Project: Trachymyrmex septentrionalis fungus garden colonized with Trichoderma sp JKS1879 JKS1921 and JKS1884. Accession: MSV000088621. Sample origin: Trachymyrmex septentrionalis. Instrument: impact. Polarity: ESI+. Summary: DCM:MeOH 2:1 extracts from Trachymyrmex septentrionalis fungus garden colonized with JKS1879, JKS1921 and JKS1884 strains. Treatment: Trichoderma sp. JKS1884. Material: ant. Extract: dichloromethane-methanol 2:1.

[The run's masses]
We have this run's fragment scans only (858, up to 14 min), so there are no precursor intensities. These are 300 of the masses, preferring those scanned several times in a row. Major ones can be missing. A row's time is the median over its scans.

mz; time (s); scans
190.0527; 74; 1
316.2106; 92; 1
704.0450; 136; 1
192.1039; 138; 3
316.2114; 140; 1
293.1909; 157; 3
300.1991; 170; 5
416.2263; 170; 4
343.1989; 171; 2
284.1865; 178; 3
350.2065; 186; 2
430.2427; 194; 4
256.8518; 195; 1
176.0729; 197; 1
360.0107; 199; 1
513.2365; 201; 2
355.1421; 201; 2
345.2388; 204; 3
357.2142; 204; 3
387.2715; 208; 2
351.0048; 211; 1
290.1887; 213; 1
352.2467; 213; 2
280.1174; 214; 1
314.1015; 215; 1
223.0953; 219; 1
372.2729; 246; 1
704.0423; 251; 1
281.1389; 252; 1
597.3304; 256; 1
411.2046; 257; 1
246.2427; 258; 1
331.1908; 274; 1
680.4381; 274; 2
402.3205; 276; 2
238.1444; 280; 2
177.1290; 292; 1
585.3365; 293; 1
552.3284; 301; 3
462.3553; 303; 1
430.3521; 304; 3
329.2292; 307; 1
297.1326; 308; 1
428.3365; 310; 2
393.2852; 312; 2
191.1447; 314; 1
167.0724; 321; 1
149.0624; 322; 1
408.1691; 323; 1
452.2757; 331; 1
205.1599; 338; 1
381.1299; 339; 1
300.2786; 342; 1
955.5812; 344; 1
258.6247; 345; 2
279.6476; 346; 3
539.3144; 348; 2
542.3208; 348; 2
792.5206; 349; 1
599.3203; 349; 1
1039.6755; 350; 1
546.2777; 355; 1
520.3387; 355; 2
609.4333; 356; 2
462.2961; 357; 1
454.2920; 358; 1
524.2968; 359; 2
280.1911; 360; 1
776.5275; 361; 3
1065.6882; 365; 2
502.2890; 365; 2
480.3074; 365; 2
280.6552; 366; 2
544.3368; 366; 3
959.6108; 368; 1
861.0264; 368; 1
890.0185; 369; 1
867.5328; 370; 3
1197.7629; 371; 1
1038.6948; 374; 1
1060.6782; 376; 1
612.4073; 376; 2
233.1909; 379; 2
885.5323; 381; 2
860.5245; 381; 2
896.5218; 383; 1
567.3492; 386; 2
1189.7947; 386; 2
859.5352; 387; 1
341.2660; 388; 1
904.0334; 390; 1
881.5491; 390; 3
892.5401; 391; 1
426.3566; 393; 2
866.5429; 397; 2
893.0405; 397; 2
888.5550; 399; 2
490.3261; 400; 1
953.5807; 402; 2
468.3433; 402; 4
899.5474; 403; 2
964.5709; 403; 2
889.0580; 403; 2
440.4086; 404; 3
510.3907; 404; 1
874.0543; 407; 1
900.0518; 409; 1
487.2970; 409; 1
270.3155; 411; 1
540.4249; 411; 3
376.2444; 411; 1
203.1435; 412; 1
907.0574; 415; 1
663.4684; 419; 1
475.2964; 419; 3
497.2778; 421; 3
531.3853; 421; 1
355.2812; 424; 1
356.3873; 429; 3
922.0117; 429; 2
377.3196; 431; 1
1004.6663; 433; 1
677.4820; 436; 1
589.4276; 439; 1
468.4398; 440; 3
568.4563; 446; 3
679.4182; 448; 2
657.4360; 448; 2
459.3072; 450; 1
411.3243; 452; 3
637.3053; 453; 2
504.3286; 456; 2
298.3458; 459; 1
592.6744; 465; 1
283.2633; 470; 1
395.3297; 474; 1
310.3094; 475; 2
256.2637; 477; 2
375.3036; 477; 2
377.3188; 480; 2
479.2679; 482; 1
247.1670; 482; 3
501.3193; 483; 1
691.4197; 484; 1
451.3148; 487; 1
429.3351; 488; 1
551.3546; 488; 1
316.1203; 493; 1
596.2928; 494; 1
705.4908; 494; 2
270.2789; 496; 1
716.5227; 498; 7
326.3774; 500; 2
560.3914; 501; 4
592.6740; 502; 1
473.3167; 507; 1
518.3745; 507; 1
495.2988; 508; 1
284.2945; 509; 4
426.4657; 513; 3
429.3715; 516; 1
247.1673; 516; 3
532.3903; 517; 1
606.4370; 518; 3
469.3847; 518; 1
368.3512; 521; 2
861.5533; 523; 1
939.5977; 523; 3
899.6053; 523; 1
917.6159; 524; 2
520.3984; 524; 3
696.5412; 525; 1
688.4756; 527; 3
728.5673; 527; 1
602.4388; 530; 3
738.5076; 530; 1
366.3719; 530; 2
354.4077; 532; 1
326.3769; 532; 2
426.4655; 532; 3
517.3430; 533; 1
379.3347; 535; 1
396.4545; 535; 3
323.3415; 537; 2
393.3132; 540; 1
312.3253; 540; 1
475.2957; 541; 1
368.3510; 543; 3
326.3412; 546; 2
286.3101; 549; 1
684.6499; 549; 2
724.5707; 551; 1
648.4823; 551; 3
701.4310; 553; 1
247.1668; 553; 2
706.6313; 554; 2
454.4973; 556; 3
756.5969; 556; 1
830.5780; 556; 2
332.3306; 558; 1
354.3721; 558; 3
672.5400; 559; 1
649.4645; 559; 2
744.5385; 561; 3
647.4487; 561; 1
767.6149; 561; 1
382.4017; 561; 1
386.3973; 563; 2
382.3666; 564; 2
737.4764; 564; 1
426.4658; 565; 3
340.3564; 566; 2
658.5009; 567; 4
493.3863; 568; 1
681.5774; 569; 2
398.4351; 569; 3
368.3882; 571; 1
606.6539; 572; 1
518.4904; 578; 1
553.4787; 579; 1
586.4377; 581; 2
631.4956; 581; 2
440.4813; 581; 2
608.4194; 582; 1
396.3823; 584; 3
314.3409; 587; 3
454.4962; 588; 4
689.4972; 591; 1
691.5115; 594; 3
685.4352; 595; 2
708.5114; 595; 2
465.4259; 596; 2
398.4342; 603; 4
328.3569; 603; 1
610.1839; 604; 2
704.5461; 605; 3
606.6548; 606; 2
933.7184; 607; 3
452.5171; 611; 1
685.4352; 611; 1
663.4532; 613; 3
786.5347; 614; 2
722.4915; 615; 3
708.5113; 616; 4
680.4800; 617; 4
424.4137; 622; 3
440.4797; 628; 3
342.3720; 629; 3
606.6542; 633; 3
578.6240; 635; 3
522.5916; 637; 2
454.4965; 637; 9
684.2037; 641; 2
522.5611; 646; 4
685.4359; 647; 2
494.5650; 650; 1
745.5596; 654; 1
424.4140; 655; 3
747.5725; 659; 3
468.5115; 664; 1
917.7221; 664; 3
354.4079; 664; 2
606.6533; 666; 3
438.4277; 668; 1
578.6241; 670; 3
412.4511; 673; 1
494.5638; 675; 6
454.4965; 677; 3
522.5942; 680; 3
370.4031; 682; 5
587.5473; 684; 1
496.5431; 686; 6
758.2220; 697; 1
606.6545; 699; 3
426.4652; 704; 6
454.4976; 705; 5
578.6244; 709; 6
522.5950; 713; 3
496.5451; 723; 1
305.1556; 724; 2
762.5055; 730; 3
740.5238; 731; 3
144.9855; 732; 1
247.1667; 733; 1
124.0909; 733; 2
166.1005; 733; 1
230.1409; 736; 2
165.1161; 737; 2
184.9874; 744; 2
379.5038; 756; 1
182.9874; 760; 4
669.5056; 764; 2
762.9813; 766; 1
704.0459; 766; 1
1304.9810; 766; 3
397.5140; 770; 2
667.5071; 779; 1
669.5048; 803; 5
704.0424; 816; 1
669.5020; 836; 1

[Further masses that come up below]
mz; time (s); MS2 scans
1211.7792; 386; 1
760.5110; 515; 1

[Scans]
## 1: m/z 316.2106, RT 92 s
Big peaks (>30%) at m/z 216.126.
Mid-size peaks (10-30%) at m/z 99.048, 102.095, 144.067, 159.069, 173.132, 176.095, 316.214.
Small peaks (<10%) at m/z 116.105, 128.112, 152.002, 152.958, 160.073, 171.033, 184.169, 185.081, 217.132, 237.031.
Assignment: [M+H]+ of C16H29NO5; best candidate, uncertain: COC(=O)CCC(=O)OCCN1C(C)(C)CC(O)CC1(C)C.
Candidates for C16H29NO5 [M+H]+, with the chance of each:
COC(=O)CCC(=O)OCCN1C(C)(C)CC(O)CC1(C)C, p=62%
C=C(CC(=O)OC)OOCCN1C(C)(C)CC(O)CC1(C)C, p=6%
COC(=O)CCC(=O)OCCN1C(C)(C)CCC(O)C1(C)C, p=3%
not listed, p=29%

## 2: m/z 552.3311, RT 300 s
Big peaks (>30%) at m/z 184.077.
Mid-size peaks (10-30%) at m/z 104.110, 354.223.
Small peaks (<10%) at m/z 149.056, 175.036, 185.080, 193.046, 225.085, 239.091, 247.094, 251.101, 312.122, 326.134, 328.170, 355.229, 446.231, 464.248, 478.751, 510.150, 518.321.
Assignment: Tentatively the lipid LPC 18:2;O2 (C26H50NO9P, [M+H]+). A better scan would help confirm this.

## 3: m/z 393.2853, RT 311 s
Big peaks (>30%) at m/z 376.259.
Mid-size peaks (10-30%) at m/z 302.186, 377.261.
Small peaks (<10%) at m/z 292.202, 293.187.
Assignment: [M+NH4]+ of C21H33N3O3; best candidate, uncertain: CC(C)(C)C(=O)Nc1cc(NC(=O)C(C)(C)C)cc(NC(=O)C(C)(C)C)c1. Likely class: Benzene and substituted derivatives.
Candidates for C21H33N3O3 [M+NH4]+, with the chance of each:
CC(C)(C)C(=O)Nc1cc(NC(=O)C(C)(C)C)cc(NC(=O)C(C)(C)C)c1, p=67%
N-[3,5-bis(2-methylbutanoylamino)phenyl]-2-methylbutanamide, CCC(C)C(=O)Nc1cc(NC(=O)C(C)CC)cc(NC(=O)C(C)CC)c1, p=5%
not listed, p=28%

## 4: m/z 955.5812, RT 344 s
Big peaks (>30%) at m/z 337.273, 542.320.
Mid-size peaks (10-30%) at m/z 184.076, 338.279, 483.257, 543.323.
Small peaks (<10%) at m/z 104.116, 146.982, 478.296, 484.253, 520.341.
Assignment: Tentatively the lipid LPE 18:2 (C23H44NO7P, [2M+H]+). Another ion of the same compound would help confirm this.

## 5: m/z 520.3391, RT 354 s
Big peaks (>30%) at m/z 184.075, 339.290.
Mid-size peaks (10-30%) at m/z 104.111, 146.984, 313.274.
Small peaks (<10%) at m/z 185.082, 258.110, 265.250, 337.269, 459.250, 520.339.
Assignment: Tentatively the lipid LPC 18:2 (C26H50NO7P, [M+H]+).

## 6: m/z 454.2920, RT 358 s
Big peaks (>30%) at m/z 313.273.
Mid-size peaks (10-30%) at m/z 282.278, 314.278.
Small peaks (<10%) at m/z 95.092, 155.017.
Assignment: LPE 16:0, C21H44NO7P, [M+H]+; lysophosphatidylethanolamine by its class-specific fragments.

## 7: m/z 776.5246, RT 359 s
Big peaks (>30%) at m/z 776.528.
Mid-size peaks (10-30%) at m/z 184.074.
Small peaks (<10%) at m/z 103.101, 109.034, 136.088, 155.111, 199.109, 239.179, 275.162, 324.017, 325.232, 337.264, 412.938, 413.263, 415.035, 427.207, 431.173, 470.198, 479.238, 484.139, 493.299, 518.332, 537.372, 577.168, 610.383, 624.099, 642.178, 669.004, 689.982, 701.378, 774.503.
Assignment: [M+H]+ of PC 36:7, C44H74NO8P (rule-based lipid annotation).

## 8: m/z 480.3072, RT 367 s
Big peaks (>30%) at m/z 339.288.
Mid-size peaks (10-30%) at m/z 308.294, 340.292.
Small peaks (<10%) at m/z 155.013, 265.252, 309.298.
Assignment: Lipid: LPE 18:1 (C23H46NO7P, [M+H]+).

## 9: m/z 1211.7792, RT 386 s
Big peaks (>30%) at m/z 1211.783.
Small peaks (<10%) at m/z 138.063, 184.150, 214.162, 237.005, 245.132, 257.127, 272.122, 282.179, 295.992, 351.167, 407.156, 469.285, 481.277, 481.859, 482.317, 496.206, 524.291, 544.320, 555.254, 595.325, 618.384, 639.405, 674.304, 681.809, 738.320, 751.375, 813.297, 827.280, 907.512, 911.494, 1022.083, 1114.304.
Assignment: [M+Na]+ of C59H104N12O13; a weak lead is Trichorozin-IV, CCC(C)C(NC(=O)C(CCC(N)=O)NC(=O)C(C)(C)NC(C)=O)C(=O)NC(CC(C)C)C(=O)NC(C)(C)C(=O)N1CCCC1C(=O)NC(C(=O)NC(CC(C)C)C(=O)NC(C)(C)C(=O)N1CCCC1C(=O)NC(CO)CC(C)C)C(C)CC or something close to it. Another ion of the same compound would help confirm this.

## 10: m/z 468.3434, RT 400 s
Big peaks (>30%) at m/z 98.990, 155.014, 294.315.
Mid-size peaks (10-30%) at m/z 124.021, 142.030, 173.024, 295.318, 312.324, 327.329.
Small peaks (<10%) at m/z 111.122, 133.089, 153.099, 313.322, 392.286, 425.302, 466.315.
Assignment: Losses from the precursor: C2H8NO4P to 327.329. Probably LPE O-18:0, C23H50NO6P, as [M+H]+.

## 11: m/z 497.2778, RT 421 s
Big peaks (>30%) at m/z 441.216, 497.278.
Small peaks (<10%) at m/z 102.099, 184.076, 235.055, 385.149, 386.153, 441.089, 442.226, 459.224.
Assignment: Losses from the precursor: C4H8 to 441.216. [M+Na]+ of C28H43O4P; best candidate, uncertain: bis(2,4-ditert-butylphenyl) hydrogen phosphate, CC(C)(C)c1ccc(OP(=O)(O)Oc2ccc(C(C)(C)C)cc2C(C)(C)C)c(C(C)(C)C)c1. Likely class: Organic phosphoric acids and derivatives. Another ion of the same compound would help confirm this.

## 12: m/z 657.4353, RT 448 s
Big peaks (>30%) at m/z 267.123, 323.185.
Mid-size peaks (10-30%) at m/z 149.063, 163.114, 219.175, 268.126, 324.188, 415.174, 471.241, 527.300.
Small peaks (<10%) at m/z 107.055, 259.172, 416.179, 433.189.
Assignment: [M+H]+ of C39H60O8; best candidate, uncertain: CC(C)(C)c1cc(CCC(=O)OCC(CO)(CO)COC(=O)CCc2cc(C(C)(C)C)c(O)c(C(C)(C)C)c2)cc(C(C)(C)C)c1O. Likely class: Benzene and substituted derivatives.
Candidates for C39H60O8 [M+H]+, with the chance of each:
CC(C)(C)c1cc(CCC(=O)OCC(CO)(CO)COC(=O)CCc2cc(C(C)(C)C)c(O)c(C(C)(C)C)c2)cc(C(C)(C)C)c1O, p=65%
CC(C)(C)c1cc(CCC(=O)OCC(C)(COC(=O)CCc2cc(C(C)(C)C)c(O)c(C(C)(C)C)c2)C(O)O)cc(C(C)(C)C)c1O, p=7%
not listed, p=28%

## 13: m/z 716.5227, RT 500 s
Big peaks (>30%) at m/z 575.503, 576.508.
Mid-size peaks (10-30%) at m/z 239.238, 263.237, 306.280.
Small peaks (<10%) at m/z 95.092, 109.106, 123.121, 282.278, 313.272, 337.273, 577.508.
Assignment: [M+H]+ of PE 34:2, C39H74NO8P (rule-based lipid annotation).

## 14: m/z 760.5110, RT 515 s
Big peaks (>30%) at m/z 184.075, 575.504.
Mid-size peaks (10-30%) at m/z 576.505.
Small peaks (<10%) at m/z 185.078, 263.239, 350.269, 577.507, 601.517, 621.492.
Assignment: phosphatidylserine; PS 34:2; C40H74NO10P; [M+H]+.

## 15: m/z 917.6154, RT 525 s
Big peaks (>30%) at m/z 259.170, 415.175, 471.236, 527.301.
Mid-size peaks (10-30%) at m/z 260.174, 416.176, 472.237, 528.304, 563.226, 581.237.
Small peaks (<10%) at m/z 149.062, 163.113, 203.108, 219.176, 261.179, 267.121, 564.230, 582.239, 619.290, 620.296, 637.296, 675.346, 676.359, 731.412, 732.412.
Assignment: Likely CC(C)(C)c1cc(CCC(=O)OCC(CO)(COC(=O)CCc2cc(C(C)(C)C)c(O)c(C(C)(C)C)c2)COC(=O)CCc2cc(C(C)(C)C)c(O)c(C(C)(C)C)c2)cc(C(C)(C)C)c1O (C56H84O10, [M+H]+).
Candidates for C56H84O10 [M+H]+, with the chance of each:
CC(C)(C)c1cc(CCC(=O)OCC(CO)(COC(=O)CCc2cc(C(C)(C)C)c(O)c(C(C)(C)C)c2)COC(=O)CCc2cc(C(C)(C)C)c(O)c(C(C)(C)C)c2)cc(C(C)(C)C)c1O, p=73%
not listed, p=27%

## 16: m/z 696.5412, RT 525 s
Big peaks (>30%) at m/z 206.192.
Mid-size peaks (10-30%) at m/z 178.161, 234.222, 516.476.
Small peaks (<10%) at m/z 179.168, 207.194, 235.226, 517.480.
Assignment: Tentatively the lipid HexCer 34:3;O2 (C40H73NO8, [M+H]+).

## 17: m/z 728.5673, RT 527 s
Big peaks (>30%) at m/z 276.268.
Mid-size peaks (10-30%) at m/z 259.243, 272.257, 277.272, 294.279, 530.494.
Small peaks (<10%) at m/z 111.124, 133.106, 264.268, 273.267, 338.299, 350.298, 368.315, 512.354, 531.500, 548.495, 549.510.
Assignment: Lipid HexCer 35:2;O3 (C41H77NO9, [M+H]+); chains and positions are not fixed.

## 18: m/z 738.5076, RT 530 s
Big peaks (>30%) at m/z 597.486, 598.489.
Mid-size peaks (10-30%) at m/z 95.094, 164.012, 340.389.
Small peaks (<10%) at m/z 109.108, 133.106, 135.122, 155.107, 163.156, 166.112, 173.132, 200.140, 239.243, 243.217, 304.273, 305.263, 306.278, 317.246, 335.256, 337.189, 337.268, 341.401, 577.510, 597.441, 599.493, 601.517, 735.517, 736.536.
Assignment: Fragments are those of a phosphatidylethanolamine. Mass fits PE 36:5, C41H72NO8P, as [M+H]+.

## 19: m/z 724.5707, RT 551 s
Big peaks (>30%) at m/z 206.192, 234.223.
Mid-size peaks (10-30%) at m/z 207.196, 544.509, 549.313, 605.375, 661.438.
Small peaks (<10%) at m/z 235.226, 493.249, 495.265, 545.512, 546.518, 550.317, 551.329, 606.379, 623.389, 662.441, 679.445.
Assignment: Losses from the precursor: C6H12O6 to 544.509. Tentatively the lipid HexCer 36:3;O2 (C42H77NO8, [M+H]+).

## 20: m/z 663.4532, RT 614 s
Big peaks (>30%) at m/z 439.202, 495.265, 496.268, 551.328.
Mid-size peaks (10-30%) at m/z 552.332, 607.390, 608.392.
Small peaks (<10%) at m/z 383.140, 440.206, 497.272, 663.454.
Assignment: Putatively Tris(2,4-di-tert-butylphenyl)phosphate (C42H63O4P, [M+H]+): CC(C)(C)c1ccc(OP(=O)(Oc2ccc(C(C)(C)C)cc2C(C)(C)C)Oc2ccc(C(C)(C)C)cc2C(C)(C)C)c(C(C)(C)C)c1. Compound class: Organic phosphoric acids and derivatives.

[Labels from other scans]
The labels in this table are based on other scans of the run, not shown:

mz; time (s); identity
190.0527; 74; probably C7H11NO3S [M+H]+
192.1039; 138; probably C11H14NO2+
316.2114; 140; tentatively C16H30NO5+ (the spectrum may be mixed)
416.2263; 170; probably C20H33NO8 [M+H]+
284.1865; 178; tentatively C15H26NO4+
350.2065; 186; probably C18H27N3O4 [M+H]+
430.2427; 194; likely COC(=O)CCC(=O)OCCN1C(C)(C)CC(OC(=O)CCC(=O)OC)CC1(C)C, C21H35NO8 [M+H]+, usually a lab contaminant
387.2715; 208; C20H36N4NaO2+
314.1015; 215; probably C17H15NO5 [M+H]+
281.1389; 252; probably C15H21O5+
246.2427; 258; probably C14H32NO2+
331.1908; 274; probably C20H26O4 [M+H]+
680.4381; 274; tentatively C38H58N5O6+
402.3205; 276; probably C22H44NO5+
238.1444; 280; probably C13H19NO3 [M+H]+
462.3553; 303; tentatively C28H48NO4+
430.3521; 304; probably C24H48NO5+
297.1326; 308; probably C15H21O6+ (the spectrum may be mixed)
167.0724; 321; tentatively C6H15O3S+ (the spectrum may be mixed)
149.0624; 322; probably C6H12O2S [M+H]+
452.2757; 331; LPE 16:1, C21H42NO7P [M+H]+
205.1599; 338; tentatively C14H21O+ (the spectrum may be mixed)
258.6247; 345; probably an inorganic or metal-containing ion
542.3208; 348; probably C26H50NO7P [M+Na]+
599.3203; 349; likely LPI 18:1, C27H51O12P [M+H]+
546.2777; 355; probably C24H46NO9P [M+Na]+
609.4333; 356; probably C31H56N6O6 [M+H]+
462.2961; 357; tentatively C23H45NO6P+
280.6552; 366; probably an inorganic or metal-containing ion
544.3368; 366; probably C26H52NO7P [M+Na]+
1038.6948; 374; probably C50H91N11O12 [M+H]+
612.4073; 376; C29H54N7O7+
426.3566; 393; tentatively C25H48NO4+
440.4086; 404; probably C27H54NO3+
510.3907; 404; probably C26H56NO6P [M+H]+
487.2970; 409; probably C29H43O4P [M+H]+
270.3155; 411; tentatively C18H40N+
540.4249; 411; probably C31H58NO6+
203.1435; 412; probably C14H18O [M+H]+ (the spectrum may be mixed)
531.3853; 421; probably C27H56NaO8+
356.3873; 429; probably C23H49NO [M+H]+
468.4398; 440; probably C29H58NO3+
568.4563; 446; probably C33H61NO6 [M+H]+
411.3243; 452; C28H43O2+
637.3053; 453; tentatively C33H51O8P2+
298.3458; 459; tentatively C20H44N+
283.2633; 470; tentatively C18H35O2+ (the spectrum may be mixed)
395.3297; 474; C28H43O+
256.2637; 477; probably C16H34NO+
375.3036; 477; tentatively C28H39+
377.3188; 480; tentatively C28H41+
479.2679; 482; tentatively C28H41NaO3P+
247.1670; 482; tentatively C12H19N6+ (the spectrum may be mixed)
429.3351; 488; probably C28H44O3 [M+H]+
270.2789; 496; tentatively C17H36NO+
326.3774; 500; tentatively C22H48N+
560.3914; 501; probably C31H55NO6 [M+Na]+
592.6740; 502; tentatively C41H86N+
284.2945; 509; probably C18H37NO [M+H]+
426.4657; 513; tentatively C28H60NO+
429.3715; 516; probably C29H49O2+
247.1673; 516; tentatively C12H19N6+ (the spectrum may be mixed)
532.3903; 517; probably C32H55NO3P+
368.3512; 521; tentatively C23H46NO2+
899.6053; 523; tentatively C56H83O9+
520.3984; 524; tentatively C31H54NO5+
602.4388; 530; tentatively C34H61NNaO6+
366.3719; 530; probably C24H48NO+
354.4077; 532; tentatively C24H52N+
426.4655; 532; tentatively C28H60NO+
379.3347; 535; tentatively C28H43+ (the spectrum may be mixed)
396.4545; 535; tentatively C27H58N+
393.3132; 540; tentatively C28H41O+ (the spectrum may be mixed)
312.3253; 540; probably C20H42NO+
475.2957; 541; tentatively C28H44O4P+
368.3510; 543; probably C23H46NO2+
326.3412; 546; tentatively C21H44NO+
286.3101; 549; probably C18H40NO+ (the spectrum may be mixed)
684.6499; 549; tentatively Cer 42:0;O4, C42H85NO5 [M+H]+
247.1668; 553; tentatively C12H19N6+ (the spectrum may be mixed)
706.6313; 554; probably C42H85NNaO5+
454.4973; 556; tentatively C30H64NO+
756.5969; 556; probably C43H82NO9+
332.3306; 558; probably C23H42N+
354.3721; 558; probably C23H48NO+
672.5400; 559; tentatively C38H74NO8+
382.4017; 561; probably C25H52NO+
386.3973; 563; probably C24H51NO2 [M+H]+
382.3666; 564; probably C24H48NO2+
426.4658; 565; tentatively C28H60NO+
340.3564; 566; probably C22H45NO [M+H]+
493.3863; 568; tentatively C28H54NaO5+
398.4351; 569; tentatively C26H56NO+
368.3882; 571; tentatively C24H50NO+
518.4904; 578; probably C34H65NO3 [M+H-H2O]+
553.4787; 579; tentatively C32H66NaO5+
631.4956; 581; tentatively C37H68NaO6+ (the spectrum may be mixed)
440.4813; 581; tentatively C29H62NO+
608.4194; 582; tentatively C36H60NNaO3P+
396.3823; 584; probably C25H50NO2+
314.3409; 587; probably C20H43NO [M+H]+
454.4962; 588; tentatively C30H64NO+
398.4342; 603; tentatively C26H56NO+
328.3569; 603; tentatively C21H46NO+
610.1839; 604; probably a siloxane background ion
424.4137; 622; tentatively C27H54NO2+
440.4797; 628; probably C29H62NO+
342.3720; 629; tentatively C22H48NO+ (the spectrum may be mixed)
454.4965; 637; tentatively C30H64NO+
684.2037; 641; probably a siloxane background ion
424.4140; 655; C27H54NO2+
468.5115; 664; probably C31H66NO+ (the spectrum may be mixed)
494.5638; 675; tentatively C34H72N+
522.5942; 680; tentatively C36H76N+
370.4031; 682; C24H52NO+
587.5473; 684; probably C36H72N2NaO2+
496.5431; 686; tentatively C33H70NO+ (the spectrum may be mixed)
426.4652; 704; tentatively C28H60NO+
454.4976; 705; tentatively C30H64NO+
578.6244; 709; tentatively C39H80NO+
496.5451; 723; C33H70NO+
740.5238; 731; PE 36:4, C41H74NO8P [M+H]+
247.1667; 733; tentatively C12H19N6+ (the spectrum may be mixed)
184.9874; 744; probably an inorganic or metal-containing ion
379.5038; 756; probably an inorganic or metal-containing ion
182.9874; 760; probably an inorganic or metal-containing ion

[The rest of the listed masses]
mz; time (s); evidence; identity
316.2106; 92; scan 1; tentatively COC(=O)CCC(=O)OCCN1C(C)(C)CC(O)CC1(C)C, C16H29NO5 [M+H]+, usually a lab contaminant
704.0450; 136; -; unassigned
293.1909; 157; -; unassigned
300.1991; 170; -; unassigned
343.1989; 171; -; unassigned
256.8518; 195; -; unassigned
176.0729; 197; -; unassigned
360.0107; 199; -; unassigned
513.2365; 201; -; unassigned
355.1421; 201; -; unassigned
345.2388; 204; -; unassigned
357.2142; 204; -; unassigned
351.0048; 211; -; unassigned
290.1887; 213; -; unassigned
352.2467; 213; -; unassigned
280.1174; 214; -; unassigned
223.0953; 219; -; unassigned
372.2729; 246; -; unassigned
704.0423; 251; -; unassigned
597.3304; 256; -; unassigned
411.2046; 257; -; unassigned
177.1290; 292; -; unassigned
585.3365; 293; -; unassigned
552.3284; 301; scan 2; tentatively LPC 18:2;O2, C26H50NO9P [M+H]+
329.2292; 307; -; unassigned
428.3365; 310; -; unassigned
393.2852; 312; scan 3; tentatively CC(C)(C)C(=O)Nc1cc(NC(=O)C(C)(C)C)cc(NC(=O)C(C)(C)C)c1, C21H33N3O3 [M+NH4]+, usually a lab contaminant
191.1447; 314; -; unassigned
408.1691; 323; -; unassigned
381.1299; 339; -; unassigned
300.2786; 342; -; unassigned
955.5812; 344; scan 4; tentatively LPE 18:2, C23H44NO7P [2M+H]+
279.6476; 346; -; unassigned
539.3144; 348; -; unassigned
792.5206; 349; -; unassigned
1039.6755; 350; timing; probably [2M+H]+ of the molecule that gives 520.3387 (tentatively LPC 18:2)
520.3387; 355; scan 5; tentatively LPC 18:2, C26H50NO7P [M+H]+
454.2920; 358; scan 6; LPE 16:0, C21H44NO7P [M+H]+
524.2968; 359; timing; probably [M+H]+ of the molecule that gives 546.2777 (C24H46NO9P)
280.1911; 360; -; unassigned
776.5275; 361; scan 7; PC 36:7, C44H74NO8P [M+H]+
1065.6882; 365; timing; probably [2M+Na]+ of the molecule that gives 544.3368 (C26H52NO7P)
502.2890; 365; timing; probably [M+Na]+ of the molecule that gives 480.3074 (LPE 18:1)
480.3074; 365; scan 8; LPE 18:1, C23H46NO7P [M+H]+
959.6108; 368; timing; probably [2M+H]+ of the molecule that gives 480.3074 (LPE 18:1)
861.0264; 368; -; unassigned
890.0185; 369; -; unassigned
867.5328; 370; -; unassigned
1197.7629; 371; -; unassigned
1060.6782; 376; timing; probably [M+Na]+ of the molecule that gives 1038.6948 (C50H91N11O12)
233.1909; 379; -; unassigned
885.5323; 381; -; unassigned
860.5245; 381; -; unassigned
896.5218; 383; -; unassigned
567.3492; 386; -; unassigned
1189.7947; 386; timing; probably [M+H]+ of the molecule that gives 1211.7792 (tentatively Trichorozin-IV or an isomer)
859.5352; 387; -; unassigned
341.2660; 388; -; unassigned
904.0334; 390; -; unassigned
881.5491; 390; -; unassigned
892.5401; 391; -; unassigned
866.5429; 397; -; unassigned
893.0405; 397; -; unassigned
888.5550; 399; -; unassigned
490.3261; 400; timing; probably [M+Na]+ of the molecule that gives 468.3433 (likely LPE O-18:0)
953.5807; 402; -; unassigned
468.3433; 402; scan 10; likely LPE O-18:0, C23H50NO6P [M+H]+
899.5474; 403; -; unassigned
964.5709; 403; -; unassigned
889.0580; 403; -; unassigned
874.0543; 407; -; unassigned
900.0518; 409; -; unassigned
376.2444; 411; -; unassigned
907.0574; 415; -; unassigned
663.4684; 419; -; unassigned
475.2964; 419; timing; probably [M+H]+ of the molecule that gives 497.2778 (C28H43O4P), usually a lab contaminant
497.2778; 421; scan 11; tentatively bis(2,4-ditert-butylphenyl) hydrogen phosphate, C28H43O4P [M+Na]+, usually a lab contaminant
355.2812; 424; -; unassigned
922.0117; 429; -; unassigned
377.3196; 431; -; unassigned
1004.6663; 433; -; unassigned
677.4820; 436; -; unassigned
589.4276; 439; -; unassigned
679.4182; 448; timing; probably [M+Na]+ of the molecule that gives 657.4360 (C39H60O8), usually a lab contaminant
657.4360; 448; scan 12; tentatively CC(C)(C)c1cc(CCC(=O)OCC(CO)(CO)COC(=O)CCc2cc(C(C)(C)C)c(O)c(C(C)(C)C)c2)cc(C(C)(C)C)c1O, C39H60O8 [M+H]+, usually a lab contaminant
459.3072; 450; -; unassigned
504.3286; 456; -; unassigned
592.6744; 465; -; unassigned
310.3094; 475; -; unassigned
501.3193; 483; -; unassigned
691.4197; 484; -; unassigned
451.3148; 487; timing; probably [M+Na]+ of the molecule that gives 429.3351 (C28H44O3)
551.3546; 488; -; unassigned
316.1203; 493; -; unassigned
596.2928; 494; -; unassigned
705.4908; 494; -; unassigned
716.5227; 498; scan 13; PE 34:2, C39H74NO8P [M+H]+
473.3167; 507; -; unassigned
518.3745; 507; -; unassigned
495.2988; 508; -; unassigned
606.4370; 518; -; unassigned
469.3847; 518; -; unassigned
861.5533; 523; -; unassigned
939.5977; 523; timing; probably [M+Na]+ of the molecule that gives 917.6159 (C56H84O10), usually a lab contaminant
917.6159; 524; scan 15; likely CC(C)(C)c1cc(CCC(=O)OCC(CO)(COC(=O)CCc2cc(C(C)(C)C)c(O)c(C(C)(C)C)c2)COC(=O)CCc2cc(C(C)(C)C)c(O)c(C(C)(C)C)c2)cc(C(C)(C)C)c1O, C56H84O10 [M+H]+, usually a lab contaminant
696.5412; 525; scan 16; tentatively HexCer 34:3;O2, C40H73NO8 [M+H]+
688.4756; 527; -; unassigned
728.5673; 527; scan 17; HexCer 35:2;O3, C41H77NO9 [M+H]+
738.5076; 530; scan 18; PE 36:5, C41H72NO8P [M+H]+
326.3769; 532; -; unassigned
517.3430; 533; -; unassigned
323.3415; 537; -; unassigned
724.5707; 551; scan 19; tentatively HexCer 36:3;O2, C42H77NO8 [M+H]+
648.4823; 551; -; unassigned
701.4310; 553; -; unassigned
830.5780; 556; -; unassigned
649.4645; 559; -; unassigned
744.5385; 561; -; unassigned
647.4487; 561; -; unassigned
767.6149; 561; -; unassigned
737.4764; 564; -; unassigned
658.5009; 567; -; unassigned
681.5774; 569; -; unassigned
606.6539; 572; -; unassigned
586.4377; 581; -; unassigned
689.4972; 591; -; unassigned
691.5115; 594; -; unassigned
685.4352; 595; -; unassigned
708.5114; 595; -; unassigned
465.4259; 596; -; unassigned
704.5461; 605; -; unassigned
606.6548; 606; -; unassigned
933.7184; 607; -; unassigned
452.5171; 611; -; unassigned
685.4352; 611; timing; probably [M+Na]+ of the molecule that gives 663.4532 (putatively Tris(2,4-di-tert-butylphenyl)phosphate), usually a lab contaminant
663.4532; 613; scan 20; putatively Tris(2,4-di-tert-butylphenyl)phosphate, C42H63O4P [M+H]+, usually a lab contaminant
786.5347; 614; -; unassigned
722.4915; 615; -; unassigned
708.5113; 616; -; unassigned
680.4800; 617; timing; probably [M+NH4]+ of the molecule that gives 663.4532 (putatively Tris(2,4-di-tert-butylphenyl)phosphate), usually a lab contaminant
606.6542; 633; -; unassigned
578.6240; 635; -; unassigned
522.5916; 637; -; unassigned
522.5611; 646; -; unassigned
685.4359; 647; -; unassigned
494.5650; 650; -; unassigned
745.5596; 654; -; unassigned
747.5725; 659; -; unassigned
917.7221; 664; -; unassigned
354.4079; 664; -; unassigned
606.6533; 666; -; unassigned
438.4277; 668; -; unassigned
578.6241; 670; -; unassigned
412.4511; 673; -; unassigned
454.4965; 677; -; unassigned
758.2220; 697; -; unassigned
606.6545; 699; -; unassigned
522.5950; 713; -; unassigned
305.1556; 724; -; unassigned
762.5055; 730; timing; probably [M+Na]+ of the molecule that gives 740.5238 (PE 36:4)
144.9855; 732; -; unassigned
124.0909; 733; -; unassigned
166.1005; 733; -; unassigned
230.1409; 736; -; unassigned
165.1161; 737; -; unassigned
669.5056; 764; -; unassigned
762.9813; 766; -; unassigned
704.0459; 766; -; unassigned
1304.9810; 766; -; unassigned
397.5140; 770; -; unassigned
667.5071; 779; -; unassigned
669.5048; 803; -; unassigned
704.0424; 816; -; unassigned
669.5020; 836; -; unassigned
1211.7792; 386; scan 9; tentatively Trichorozin-IV or an isomer, C59H104N12O13 [M+Na]+
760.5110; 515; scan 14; PS 34:2, C40H74NO10P [M+H]+

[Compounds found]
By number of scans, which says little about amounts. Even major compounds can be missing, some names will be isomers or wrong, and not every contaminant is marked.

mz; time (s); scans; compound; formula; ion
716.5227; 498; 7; PE 34:2; C39H74NO8P; [M+H]+
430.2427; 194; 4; likely COC(=O)CCC(=O)OCCN1C(C)(C)CC(OC(=O)CCC(=O)OC)CC1(C)C, usually a lab contaminant; C21H35NO8; [M+H]+
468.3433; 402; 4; likely LPE O-18:0; C23H50NO6P; [M+H]+
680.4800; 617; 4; putatively Tris(2,4-di-tert-butylphenyl)phosphate, usually a lab contaminant; C42H63O4P; probably [M+NH4]+
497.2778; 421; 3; tentatively bis(2,4-ditert-butylphenyl) hydrogen phosphate, usually a lab contaminant; C28H43O4P; [M+Na]+
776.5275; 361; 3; PC 36:7; C44H74NO8P; [M+H]+
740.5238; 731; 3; PE 36:4; C41H74NO8P; [M+H]+
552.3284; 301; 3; tentatively LPC 18:2;O2; C26H50NO9P; [M+H]+
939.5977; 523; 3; likely CC(C)(C)c1cc(CCC(=O)OCC(CO)(COC(=O)CCc2cc(C(C)(C)C)c(O)c(C(C)(C)C)c2)COC(=O)CCc2cc(C(C)(C)C)c(O)c(C(C)(C)C)c2)cc(C(C)(C)C)c1O, usually a lab contaminant; C56H84O10; probably [M+Na]+
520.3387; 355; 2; tentatively LPC 18:2; C26H50NO7P; [M+H]+
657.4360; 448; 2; tentatively CC(C)(C)c1cc(CCC(=O)OCC(CO)(CO)COC(=O)CCc2cc(C(C)(C)C)c(O)c(C(C)(C)C)c2)cc(C(C)(C)C)c1O, usually a lab contaminant; C39H60O8; [M+H]+
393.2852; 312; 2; tentatively CC(C)(C)C(=O)Nc1cc(NC(=O)C(C)(C)C)cc(NC(=O)C(C)(C)C)c1, usually a lab contaminant; C21H33N3O3; [M+NH4]+
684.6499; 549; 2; tentatively Cer 42:0;O4; C42H85NO5; [M+H]+
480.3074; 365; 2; LPE 18:1; C23H46NO7P; [M+H]+
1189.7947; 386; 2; tentatively Trichorozin-IV or an isomer; C59H104N12O13; probably [M+H]+
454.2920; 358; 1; LPE 16:0; C21H44NO7P; [M+H]+
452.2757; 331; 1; LPE 16:1; C21H42NO7P; [M+H]+
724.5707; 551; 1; tentatively HexCer 36:3;O2; C42H77NO8; [M+H]+
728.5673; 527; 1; HexCer 35:2;O3; C41H77NO9; [M+H]+
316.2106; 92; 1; tentatively COC(=O)CCC(=O)OCCN1C(C)(C)CC(O)CC1(C)C, usually a lab contaminant; C16H29NO5; [M+H]+
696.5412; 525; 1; tentatively HexCer 34:3;O2; C40H73NO8; [M+H]+
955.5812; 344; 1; tentatively LPE 18:2; C23H44NO7P; [2M+H]+
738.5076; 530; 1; PE 36:5; C41H72NO8P; [M+H]+
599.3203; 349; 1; likely LPI 18:1; C27H51O12P; [M+H]+
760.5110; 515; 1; PS 34:2; C40H74NO10P; [M+H]+